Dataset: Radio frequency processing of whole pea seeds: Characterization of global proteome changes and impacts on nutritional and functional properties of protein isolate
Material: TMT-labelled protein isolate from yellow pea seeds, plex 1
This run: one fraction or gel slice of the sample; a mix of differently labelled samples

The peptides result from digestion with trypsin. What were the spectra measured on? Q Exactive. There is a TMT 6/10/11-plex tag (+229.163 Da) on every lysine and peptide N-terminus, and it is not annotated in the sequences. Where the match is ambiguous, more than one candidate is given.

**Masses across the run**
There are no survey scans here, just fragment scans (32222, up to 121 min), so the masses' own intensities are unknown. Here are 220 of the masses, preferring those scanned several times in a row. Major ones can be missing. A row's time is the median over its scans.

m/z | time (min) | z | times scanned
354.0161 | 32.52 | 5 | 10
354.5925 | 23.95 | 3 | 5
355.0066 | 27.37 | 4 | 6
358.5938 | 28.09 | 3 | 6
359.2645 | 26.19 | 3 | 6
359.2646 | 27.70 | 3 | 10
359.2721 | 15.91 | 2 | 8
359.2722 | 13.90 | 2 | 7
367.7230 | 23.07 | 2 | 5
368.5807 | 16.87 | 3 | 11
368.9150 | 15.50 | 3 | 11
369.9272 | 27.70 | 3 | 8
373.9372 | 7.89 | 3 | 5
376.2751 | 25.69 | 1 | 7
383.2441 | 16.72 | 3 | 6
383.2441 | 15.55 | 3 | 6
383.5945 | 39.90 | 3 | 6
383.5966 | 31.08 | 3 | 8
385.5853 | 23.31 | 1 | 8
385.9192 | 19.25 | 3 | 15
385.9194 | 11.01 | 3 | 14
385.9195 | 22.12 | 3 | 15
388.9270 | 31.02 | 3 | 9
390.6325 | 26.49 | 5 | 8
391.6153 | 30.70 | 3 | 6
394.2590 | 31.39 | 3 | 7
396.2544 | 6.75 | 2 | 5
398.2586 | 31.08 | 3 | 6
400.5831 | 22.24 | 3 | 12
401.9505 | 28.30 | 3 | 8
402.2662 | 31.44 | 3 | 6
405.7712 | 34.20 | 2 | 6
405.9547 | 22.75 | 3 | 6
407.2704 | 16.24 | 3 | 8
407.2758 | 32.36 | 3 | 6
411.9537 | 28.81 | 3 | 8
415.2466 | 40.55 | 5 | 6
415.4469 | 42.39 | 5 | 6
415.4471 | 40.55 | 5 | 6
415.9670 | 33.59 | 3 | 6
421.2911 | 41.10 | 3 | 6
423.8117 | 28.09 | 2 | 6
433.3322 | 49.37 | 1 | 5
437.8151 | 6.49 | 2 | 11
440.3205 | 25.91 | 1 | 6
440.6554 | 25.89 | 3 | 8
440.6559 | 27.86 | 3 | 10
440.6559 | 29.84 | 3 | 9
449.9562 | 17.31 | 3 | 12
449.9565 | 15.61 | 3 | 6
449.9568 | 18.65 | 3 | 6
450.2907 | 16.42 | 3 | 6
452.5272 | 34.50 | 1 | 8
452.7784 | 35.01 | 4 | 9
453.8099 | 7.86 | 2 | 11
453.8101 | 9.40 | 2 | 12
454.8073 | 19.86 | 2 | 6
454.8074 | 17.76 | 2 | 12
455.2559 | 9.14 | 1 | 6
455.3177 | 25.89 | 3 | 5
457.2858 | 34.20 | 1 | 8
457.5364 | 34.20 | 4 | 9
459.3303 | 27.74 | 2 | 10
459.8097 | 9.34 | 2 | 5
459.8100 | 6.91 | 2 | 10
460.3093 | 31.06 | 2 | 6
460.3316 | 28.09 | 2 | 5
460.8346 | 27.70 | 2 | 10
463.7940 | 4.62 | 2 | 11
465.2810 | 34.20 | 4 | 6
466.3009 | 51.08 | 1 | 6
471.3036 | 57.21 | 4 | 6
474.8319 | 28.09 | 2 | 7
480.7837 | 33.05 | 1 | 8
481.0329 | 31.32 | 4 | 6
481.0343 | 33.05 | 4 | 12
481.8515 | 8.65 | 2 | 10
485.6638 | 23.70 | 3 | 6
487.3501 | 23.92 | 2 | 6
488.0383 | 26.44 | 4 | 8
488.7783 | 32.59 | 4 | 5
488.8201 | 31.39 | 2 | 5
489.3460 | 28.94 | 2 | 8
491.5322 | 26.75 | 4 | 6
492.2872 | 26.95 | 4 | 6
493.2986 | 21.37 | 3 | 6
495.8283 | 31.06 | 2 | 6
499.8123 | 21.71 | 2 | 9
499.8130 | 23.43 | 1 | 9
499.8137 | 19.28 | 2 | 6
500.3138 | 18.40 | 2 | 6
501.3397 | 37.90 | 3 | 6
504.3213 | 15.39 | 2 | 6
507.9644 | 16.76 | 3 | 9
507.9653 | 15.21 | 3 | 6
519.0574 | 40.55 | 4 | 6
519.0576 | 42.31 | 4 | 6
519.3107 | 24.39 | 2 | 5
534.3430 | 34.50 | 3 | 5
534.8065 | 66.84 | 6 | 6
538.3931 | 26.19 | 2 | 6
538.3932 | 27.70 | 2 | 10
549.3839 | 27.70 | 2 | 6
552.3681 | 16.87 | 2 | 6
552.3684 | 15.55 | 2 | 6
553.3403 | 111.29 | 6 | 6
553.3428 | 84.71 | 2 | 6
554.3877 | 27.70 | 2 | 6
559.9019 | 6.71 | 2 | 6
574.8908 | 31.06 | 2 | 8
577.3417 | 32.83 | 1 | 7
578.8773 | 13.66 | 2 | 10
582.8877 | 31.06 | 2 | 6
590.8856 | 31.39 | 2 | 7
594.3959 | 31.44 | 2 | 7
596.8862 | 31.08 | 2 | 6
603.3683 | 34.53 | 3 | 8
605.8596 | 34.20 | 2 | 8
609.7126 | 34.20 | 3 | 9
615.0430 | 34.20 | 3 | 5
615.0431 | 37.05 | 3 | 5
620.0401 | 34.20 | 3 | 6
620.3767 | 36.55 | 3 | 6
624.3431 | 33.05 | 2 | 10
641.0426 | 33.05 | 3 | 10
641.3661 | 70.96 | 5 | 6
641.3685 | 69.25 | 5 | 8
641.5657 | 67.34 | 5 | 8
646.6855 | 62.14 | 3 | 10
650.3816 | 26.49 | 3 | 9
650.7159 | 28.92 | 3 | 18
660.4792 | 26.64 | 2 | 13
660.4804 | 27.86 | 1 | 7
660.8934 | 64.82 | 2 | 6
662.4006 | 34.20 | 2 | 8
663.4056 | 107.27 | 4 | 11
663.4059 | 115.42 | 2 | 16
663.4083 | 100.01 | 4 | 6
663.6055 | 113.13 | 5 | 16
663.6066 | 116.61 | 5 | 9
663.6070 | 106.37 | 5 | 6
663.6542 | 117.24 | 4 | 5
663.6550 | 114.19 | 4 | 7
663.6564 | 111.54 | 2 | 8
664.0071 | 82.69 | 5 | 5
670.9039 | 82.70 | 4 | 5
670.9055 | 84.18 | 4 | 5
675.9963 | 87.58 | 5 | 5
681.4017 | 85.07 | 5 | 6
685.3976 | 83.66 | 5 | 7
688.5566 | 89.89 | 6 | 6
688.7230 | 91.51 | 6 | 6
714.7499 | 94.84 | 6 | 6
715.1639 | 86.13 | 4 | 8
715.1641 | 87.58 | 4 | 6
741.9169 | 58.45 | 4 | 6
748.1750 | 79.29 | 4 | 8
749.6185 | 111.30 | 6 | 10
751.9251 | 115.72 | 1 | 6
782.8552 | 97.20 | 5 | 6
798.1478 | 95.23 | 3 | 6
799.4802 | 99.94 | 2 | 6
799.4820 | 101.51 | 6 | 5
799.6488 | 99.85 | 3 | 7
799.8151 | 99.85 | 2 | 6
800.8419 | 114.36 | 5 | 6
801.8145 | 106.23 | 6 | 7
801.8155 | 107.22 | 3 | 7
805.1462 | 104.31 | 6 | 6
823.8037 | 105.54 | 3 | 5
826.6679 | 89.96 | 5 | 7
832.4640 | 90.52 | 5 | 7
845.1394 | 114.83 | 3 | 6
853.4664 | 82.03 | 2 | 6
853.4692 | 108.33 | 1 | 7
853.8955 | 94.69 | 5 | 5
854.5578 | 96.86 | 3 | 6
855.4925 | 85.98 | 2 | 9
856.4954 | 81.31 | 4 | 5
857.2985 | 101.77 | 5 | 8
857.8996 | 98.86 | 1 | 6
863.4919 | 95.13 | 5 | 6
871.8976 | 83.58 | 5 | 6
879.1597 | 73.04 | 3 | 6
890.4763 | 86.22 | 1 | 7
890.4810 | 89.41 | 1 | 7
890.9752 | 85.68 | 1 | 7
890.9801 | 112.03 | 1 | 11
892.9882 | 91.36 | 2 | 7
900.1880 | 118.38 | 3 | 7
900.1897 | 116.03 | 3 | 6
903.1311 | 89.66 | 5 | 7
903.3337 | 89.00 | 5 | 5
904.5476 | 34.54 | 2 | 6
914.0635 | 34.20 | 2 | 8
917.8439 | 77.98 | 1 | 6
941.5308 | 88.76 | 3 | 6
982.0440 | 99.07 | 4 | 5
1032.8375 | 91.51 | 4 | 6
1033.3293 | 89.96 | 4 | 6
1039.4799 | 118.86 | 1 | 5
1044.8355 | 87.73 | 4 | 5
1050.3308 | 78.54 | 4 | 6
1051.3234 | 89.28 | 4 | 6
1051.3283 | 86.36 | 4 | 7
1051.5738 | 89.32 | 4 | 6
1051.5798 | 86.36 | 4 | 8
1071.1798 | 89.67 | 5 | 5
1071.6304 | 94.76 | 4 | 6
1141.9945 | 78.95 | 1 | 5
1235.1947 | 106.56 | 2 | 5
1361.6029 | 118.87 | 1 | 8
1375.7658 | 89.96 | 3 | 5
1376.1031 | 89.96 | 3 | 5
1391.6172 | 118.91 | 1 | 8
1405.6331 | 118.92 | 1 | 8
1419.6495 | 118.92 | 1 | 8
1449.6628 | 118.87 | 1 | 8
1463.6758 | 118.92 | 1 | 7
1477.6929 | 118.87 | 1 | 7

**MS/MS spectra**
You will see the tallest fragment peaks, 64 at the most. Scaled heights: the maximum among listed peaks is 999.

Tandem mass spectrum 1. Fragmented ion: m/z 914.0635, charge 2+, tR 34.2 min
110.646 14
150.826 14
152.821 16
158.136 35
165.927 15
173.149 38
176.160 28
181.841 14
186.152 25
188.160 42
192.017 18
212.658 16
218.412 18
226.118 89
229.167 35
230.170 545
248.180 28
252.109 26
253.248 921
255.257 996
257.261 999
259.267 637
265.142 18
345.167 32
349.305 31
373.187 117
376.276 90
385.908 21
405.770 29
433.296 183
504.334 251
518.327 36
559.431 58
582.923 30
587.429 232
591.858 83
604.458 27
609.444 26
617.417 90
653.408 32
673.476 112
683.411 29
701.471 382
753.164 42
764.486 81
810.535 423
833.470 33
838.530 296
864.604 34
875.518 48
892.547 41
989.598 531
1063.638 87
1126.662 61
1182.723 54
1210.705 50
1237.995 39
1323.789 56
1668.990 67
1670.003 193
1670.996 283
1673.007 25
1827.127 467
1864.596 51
Candidate: KNHPQFLAGK
Certainty: 0.99
Labelled peaks: 230.17 (intact tag), 373.19 (internal PQF), 376.28 (y1), 433.30 (y2), 504.33 (y3), 559.43 (a1), 587.43 (b1), 617.42 (y4), 673.48 (a2), 701.47 (b2), 764.49 (y5), 810.54 (a3), 838.53 (b3), 875.52 (y6-NH3), 892.55 (y6), 989.60 (y7), 1063.64 (b5), 1126.66 (y8), 1210.71 (b6), 1323.79 (b7), 1827.13 (prec)

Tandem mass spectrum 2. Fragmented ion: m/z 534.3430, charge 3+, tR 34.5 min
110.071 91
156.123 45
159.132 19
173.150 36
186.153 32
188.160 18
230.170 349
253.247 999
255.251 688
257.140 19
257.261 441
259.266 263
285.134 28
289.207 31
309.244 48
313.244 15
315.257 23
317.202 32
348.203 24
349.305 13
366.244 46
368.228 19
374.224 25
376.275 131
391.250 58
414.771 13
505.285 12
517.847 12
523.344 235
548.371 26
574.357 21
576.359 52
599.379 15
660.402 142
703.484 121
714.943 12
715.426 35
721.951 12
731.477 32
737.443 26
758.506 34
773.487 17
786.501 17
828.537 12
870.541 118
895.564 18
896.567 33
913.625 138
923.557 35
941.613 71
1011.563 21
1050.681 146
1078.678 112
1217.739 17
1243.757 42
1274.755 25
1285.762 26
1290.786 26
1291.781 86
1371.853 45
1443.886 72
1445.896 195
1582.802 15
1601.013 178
Candidate: SGKPLHFK
Certainty: 0.99
Labelled peaks: 110.07 (imm. H), 230.17 (intact tag), 289.21 (a1), 317.20 (b1), 348.20 (internal PLH), 366.24 (b3++), 374.22 (b2), 376.28 (y1), 414.77 (b4++), 523.34 (y2), 660.40 (y3), 703.48 (a3), 731.48 (b3), 773.49 (y4), 828.54 (b4), 870.54 (y5), 913.63 (a5), 941.61 (b5), 1050.68 (a6), 1078.68 (b6), 1601.01 (prec)

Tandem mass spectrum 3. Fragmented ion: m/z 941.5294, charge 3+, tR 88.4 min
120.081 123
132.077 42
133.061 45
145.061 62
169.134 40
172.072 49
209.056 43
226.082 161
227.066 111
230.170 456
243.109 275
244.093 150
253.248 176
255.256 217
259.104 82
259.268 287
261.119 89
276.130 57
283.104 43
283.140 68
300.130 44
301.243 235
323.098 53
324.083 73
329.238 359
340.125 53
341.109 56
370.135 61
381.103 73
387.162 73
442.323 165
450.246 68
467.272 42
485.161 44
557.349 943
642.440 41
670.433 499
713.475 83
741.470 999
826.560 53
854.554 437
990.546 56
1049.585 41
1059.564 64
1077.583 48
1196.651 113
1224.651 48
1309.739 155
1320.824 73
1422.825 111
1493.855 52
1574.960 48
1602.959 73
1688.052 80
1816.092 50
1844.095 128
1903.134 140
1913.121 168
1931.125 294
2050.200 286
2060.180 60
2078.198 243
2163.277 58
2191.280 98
Candidate: VLDLAIPVNRPGQIQSFLLSGNQN
Certainty: 0.50
Lower-ranked matches: VLDLAIPVNRPGQLQSFLLSGNQN (prob. 0.50)
Labelled peaks (first sequence): 120.08 (imm. F), 133.06 (y1), 145.06 (internal SG), 172.07 (internal GN), 230.17 (intact tag), 243.11 (y2-H2O), 244.09 (y2-NH3), 259.10 (internal SGN), 261.12 (y2), 283.14 (internal PGQ), 300.13 (internal GNQ), 301.24 (a1), 329.24 (b1), 387.16 (internal SGNQ), 442.32 (b2), 467.27 (internal PVNR), 557.35 (b3), 642.44 (a4), 670.43 (b4), 713.48 (a5), 741.47 (b5), 826.56 (a6), 854.55 (b6), 1320.82 (b10), 1574.96 (a13), 1602.96 (b13), 1816.09 (a15), 1844.10 (b15), 1903.13 (a16), 1913.12 (b16-H2O), 1931.13 (b16), 2050.20 (a17), 2060.18 (b17-H2O), 2078.20 (b17), 2163.28 (a18), 2191.28 (b18)

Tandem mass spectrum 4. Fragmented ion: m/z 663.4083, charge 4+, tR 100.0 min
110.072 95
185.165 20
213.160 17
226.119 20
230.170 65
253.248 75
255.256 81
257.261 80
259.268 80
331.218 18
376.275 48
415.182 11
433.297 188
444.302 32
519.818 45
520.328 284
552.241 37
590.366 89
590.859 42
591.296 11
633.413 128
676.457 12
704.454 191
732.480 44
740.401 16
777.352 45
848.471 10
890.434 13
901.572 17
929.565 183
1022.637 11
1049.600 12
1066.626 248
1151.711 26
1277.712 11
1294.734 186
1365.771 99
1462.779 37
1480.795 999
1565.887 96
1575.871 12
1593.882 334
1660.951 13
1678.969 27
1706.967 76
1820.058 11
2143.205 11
Candidate: TIFLPQHIDADLILVVLSGK
Certainty: 0.99
Labelled peaks: 110.07 (imm. H), 185.17 (internal LV-CO), 213.16 (internal LV), 226.12 (internal PQ), 230.17 (intact tag), 331.22 (b1), 376.28 (y1), 415.18 (internal IDAD), 433.30 (y2), 444.30 (b2), 520.33 (y3), 633.41 (y4), 676.46 (a4), 704.45 (b4), 732.48 (y5), 901.57 (a6), 929.57 (b6), 1049.60 (b7-NH3), 1066.63 (b7), 1277.71 (b9-NH3), 1294.73 (b9), 1365.77 (b10), 1462.78 (b11-H2O), 1480.80 (b11), 1565.89 (a12), 1575.87 (b12-H2O), 1593.88 (b12), 1678.97 (a13), 1706.97 (b13), 1820.06 (b14)

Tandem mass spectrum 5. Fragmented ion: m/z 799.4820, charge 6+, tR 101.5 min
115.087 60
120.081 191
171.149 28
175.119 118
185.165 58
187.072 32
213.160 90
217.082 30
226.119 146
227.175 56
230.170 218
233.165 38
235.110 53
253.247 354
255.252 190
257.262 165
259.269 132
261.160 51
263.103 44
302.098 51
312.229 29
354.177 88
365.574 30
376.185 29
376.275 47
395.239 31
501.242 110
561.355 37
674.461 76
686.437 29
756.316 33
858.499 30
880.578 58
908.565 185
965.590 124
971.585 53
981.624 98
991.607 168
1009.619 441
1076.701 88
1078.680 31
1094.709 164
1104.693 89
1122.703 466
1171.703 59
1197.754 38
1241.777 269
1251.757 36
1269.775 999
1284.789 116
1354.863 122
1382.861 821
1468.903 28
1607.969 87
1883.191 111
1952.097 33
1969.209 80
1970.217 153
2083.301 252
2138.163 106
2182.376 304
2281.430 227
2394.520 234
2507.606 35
Candidate: SKPHTIFLPQQTDADFILVVLSGKAILTVLKPNDR
Certainty: 0.99
Labelled peaks: 120.08 (imm. F), 175.12 (y1), 185.17 (internal LV-CO), 187.07 (internal DA), 213.16 (internal LV), 217.08 (internal TD), 226.12 (internal PQ), 227.18 (internal IL), 230.17 (intact tag), 233.17 (internal IF-CO), 261.16 (internal IF), 263.10 (internal DF), 302.10 (internal DAD), 312.23 (internal LVV), 354.18 (internal PQQ), 376.19 (internal DFI), 501.24 (y4), 674.46 (b2), 858.50 (y5), 880.58 (a4), 908.57 (b4), 971.59 (y6), 981.62 (a5), 991.61 (b5-H2O), 1009.62 (b5), 1094.71 (a6), 1104.69 (b6-H2O), 1122.70 (b6), 1171.70 (y8), 1197.75 (y18++), 1241.78 (a7), 1251.76 (b7-H2O), 1269.78 (b7), 1284.79 (y9), 1354.86 (a8), 1382.86 (b8), 1468.90 (y11), 1607.97 (b10), 1883.19 (y13), 1952.10 (b13), 1970.22 (y14), 2083.30 (y15), 2138.16 (b15), 2182.38 (y16), 2281.43 (y17), 2394.52 (y18), 2507.61 (y19)

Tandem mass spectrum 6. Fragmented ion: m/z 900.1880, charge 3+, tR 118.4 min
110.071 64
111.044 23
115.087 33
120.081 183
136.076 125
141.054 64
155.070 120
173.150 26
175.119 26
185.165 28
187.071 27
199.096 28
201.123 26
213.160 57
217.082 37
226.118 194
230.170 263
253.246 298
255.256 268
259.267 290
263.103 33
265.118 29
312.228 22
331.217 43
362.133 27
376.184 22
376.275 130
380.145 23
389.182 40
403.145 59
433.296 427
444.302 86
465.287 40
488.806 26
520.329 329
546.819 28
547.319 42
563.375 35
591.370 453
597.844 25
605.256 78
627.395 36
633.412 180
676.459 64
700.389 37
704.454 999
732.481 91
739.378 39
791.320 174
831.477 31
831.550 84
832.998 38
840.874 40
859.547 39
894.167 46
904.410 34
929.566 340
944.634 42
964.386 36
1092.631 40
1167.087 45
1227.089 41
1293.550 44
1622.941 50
Candidate: TLFLPQYTDADFILVVLSGK
Certainty: 0.50
Lower-ranked matches: TIFLPQYTDADFILVVLSGK (prob. 0.50)
Labelled peaks (first sequence): 120.08 (imm. F), 136.08 (imm. Y), 185.17 (internal LV-CO), 187.07 (internal DA), 201.12 (internal LS), 213.16 (internal LV), 217.08 (internal TD), 226.12 (internal PQ), 230.17 (intact tag), 263.10 (internal DF), 265.12 (internal YT), 312.23 (internal LVV), 331.22 (b1), 362.13 (internal YTD-H2O), 376.18 (internal DFI), 376.28 (y1), 380.15 (internal YTD), 389.18 (internal PQY), 403.15 (internal TDAD), 433.30 (y2), 444.30 (b2), 520.33 (y3), 563.38 (a3), 591.37 (b3), 605.26 (internal PQYTD), 633.41 (y4), 676.46 (a4), 704.45 (b4), 732.48 (y5), 831.55 (y6), 929.57 (b6), 944.63 (y7), 1092.63 (b7)

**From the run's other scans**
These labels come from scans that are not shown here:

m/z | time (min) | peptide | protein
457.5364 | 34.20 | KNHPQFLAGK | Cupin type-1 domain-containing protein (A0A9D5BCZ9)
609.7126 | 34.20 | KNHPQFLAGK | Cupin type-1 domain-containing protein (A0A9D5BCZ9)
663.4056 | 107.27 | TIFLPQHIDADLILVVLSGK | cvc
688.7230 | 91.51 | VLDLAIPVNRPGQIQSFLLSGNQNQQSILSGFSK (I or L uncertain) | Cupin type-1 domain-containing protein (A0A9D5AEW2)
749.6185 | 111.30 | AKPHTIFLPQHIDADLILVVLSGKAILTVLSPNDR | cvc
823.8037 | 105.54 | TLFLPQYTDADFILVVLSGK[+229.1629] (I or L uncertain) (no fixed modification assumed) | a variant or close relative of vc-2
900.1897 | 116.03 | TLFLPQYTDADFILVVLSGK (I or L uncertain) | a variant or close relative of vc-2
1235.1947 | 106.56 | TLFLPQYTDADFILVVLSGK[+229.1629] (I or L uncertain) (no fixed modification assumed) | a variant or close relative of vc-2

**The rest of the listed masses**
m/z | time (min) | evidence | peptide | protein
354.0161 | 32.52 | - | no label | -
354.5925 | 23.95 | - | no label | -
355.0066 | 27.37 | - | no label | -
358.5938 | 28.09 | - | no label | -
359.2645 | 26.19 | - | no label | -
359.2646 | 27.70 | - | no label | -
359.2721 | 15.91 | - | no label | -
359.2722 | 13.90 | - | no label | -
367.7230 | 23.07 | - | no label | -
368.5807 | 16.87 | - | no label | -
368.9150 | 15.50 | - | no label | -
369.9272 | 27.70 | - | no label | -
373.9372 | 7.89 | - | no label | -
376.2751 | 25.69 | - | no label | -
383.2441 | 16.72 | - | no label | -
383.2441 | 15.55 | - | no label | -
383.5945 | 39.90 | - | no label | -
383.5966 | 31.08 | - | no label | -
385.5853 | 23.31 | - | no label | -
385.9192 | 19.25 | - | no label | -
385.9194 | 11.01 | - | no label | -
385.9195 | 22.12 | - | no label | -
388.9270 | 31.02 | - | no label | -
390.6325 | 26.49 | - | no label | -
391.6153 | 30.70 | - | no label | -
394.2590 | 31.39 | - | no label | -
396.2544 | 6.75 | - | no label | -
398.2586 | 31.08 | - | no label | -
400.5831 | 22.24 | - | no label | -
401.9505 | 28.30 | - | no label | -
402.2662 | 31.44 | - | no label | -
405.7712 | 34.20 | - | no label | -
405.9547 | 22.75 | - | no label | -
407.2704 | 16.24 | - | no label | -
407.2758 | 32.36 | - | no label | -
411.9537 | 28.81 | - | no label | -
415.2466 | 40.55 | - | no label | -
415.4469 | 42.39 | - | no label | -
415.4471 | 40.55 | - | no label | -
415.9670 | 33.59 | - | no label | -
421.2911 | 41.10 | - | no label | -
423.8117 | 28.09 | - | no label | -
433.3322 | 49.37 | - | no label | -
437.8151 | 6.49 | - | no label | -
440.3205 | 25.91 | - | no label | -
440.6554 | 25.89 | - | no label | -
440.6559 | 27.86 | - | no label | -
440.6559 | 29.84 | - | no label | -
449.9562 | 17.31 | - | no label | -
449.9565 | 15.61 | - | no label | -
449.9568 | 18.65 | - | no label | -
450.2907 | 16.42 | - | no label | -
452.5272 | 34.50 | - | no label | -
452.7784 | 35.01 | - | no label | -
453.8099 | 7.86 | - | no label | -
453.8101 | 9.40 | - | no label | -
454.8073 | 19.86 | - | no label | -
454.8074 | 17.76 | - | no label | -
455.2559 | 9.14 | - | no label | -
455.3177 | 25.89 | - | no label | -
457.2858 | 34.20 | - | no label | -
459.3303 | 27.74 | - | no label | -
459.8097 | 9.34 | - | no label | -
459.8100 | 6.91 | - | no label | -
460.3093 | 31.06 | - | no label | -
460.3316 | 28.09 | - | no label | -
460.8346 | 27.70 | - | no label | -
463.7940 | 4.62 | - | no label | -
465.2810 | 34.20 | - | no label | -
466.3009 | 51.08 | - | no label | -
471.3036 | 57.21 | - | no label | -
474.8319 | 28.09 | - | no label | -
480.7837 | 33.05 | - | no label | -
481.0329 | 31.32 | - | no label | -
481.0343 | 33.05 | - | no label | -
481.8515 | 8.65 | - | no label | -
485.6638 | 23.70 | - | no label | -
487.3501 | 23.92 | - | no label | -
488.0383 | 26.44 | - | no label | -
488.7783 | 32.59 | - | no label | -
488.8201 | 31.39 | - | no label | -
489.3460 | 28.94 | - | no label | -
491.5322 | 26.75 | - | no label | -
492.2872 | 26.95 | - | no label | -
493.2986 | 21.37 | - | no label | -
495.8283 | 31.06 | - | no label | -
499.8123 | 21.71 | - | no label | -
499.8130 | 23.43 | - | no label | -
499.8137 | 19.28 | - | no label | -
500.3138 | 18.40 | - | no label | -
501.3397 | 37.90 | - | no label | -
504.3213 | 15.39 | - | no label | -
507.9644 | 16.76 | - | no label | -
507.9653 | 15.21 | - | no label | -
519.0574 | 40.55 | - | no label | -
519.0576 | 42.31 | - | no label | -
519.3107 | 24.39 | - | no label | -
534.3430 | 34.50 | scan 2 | SGKPLHFK | Peptidyl-prolyl cis-trans isomerase (A0A9D4VQB0)
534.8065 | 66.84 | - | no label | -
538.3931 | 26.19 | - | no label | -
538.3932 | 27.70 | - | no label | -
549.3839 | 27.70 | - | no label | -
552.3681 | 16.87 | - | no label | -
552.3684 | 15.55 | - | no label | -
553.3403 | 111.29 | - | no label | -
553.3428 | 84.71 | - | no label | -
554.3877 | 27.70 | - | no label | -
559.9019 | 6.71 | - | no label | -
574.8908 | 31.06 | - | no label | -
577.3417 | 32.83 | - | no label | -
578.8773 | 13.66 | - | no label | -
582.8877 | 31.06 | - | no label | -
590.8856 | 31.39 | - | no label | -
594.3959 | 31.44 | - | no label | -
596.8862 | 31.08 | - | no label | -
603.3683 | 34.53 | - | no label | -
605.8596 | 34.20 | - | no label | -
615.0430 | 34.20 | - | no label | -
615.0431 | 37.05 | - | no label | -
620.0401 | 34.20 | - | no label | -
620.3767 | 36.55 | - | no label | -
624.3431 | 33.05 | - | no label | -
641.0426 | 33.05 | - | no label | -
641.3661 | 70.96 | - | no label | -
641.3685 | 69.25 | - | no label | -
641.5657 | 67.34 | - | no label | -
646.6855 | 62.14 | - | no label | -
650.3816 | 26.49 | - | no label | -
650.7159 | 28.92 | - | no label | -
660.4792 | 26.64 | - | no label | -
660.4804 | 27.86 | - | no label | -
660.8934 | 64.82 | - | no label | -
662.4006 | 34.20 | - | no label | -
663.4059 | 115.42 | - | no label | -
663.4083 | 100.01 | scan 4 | TIFLPQHIDADLILVVLSGK | cvc
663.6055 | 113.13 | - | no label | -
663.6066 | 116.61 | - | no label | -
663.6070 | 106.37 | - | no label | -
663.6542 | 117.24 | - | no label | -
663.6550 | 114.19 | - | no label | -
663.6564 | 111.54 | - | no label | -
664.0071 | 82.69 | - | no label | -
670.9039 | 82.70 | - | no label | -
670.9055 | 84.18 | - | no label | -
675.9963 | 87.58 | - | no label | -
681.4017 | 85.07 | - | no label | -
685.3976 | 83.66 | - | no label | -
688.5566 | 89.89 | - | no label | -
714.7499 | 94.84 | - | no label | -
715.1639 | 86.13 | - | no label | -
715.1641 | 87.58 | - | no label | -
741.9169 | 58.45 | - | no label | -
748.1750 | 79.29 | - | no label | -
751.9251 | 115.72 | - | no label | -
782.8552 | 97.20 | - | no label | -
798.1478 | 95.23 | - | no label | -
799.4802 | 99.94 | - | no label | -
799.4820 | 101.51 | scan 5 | SKPHTIFLPQQTDADFILVVLSGKAILTVLKPNDR | Cupin type-1 domain-containing protein (A0A9D5AEW2)
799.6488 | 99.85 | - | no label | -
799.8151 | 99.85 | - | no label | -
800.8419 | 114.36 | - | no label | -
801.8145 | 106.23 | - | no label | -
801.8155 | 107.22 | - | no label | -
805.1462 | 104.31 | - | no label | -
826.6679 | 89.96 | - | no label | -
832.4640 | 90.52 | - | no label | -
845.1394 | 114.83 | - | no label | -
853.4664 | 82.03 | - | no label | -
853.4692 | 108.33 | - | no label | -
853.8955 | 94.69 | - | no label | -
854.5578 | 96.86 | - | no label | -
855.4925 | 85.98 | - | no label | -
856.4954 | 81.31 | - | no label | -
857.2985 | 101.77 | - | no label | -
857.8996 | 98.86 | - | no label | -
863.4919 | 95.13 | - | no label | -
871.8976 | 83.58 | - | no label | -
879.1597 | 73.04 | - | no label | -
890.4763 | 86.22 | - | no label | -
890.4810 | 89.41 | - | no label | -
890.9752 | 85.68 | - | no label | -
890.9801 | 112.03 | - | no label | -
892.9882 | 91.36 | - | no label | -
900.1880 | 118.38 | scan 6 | TLFLPQYTDADFILVVLSGK (I or L uncertain) | a variant or close relative of vc-2
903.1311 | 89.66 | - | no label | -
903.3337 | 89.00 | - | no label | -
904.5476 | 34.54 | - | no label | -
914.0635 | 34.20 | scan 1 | KNHPQFLAGK | Cupin type-1 domain-containing protein (A0A9D5BCZ9)
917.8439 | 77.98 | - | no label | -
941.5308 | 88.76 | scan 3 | VLDLAIPVNRPGQIQSFLLSGNQN (I or L uncertain) | Vicilin (P13918)
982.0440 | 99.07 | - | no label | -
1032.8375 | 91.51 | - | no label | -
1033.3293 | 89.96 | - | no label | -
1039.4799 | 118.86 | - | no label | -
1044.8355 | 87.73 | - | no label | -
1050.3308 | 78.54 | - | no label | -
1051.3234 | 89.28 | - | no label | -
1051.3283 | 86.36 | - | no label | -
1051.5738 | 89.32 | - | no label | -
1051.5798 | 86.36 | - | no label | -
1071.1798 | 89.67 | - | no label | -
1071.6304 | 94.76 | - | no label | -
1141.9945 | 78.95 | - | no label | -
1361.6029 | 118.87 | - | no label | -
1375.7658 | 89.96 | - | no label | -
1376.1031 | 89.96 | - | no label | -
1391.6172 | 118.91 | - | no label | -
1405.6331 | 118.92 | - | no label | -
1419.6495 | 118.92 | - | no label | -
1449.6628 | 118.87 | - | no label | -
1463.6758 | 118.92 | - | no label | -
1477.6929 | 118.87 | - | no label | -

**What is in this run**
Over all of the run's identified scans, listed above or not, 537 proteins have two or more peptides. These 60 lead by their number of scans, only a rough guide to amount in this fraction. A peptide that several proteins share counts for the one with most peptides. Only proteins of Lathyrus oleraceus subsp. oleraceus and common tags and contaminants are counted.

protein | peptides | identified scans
Vicilin 47k (vc-2, D3VNE2) | 77 | 299
Vicilin (P13918) | 87 | 254
Legumin A2 (LEGA2, P15838) | 54 | 208
Convicilin (cvc, Q9M3X6) | 52 | 195
Cupin type-1 domain-containing protein (KIW84_050650, A0A9D5AEW2) | 49 | 180
p54 protein (p54, O49927) | 48 | 160
Legumin J (LEGJ, P05692) | 42 | 142
Seed linoleate 9S-lipoxygenase-3 (LOX1.3, P09918) | 35 | 91
Cupin type-1 domain-containing protein (KIW84_061704, A0A9D4W4Y0) | 23 | 73
Cupin type-1 domain-containing protein (KIW84_032049, A0A9D4XTC5) | 35 | 69
Cupin type-1 domain-containing protein (KIW84_024656, A0A9D5BCZ9) | 19 | 67
Albumin-2 (P08688) | 23 | 41
NADPH-dependent aldehyde reductase 1 (KIW84_040221, A0A9D4X4R2) | 12 | 36
Cupin type-1 domain-containing protein (KIW84_056028, A0A9D4X1R0) | 14 | 35
Seed linoleate 9S-lipoxygenase-2 (LOX1.2, P14856) | 17 | 33
NADPH-dependent aldehyde reductase 1 (KIW84_030484, A0A9D4XPH4) | 14 | 30
Alcohol dehydrogenase 1 (KIW84_052486, A0A9D5AHH6) | 13 | 30
Oil body-associated protein 2A (KIW84_015179, A0A9D5BQ22) | 6 | 29
5-methyltetrahydropteroyltriglutamate--homocysteine S-methyltransferase (KIW84_032937, A0A068LJH6) | 13 | 28
Glyceraldehyde-3-phosphate dehydrogenase, cytosolic (GAPC1, P34922) | 10 | 28
Convicilin (CVCA, P13915) | 11 | 26
Histone H2A.1 (P25470) | 13 | 24
SOUL heme-binding family protein (KIW84_076631, A0A9D4VYD1) | 5 | 20
Pre-tRNA nuclear export protein (KIW84_010203, A0A9D5BB72) | 14 | 19
phosphopyruvate hydratase (KIW84_031434, A0A9D4XT24) | 6 | 19
Histidine kinase/HSP90-like ATPase domain-containing protein (KIW84_054678, A0A9D5AIS4) | 9 | 18
Aldehyde dehydrogenase family 7 member A1 (P25795) | 6 | 18
Protein disulfide-isomerase (KIW84_052612, A0A9D4WP68) | 6 | 18
thioredoxin-dependent peroxiredoxin (KIW84_072235, A0A9D4ZWX1) | 9 | 17
Late embryogenesis abundant protein ECP63-like domain-containing protein (KIW84_031478, A0A9D4XRX4) | 5 | 17
Keratin, type II cytoskeletal 1 (KRT1, P04264, Homo sapiens), a common contaminant | 13 | 16
60S ribosomal protein L7a (KIW84_035435, A0A9D4Y1A7) | 10 | 16
AAA ATPase cdc48 (KIW84_031612, A0A9D4XVS1) | 9 | 16
Aminoaldehyde dehydrogenase 2, peroxisomal (AMADH2, Q93YB2) | 6 | 16
Probable aquaporin TIP-type (KIW84_013311, A0A9D5GXV7) | 4 | 16
RNA helicase (KIW84_013648, Q8H1A5) | 10 | 15
Cupin type-1 domain-containing protein (KIW84_063801, A0A9D4W9W0) | 9 | 15
Uncharacterized protein (KIW84_013360, A0A9D5BK51) | 6 | 15
Probable UDP-arabinopyranose mutase 1 (UPTG, O04300) | 7 | 14
Phosphoglycerate kinase (KIW84_010284, A0A9D5BBA5) | 6 | 14
Probable aquaporin TIP-type (KIW84_061473, A0A9D4W353) | 5 | 14
Ribonuclease (KIW84_051821, A0A9D4WM19) | 9 | 13
UTP--glucose-1-phosphate uridylyltransferase (KIW84_021447, A0A9D4Y9Y0) | 8 | 13
Heat shock protein hsp70 (hsp70, Q40980) | 5 | 13
glycine--tRNA ligase (KIW84_036266, A0A9D4Y4F8) | 8 | 12
Annexin (KIW84_056064, A0A9D4WX61) | 8 | 12
Elongation factor 1-gamma (KIW84_015908, A0A9D5BRZ7) | 7 | 12
Protein DJ-1 D (KIW84_054138, A0A9D4WV12) | 5 | 12
Peptidyl-prolyl cis-trans isomerase (KIW84_074055, A0A9D4VQB0) | 4 | 12
40S ribosomal protein S15-4 (KIW84_061584, A0A9D4W5F4) | 3 | 12
Alpha-dioxygenase PIOX (alphaDOX1, Q5GQ66) | 8 | 11
Sucrose-phosphate synthase (KIW84_041248, A0A9D4X7K4) | 8 | 11
Non-specific lipid-transfer protein 1 (A0A161AT60) | 6 | 11
Cupin type-1 domain-containing protein (KIW84_076090, A0A9D4VX01) | 5 | 11
Serpin domain-containing protein (KIW84_051541, A0A9D4WMC9) | 5 | 11
CBS domain-containing protein (KIW84_058323, A0A9D4X4N2) | 5 | 11
Enoyl reductase (ER) domain-containing protein (KIW84_012628, A0A9D5BI80) | 5 | 11
Glutathione S-transferase (KIW84_010133, A0A9D4YMK6) | 5 | 11
Uncharacterized protein (KIW84_057178, A0A9D5AMG1) | 4 | 11
Importin subunit beta-1 (KIW84_070679, A0A9D4ZUS0) | 8 | 10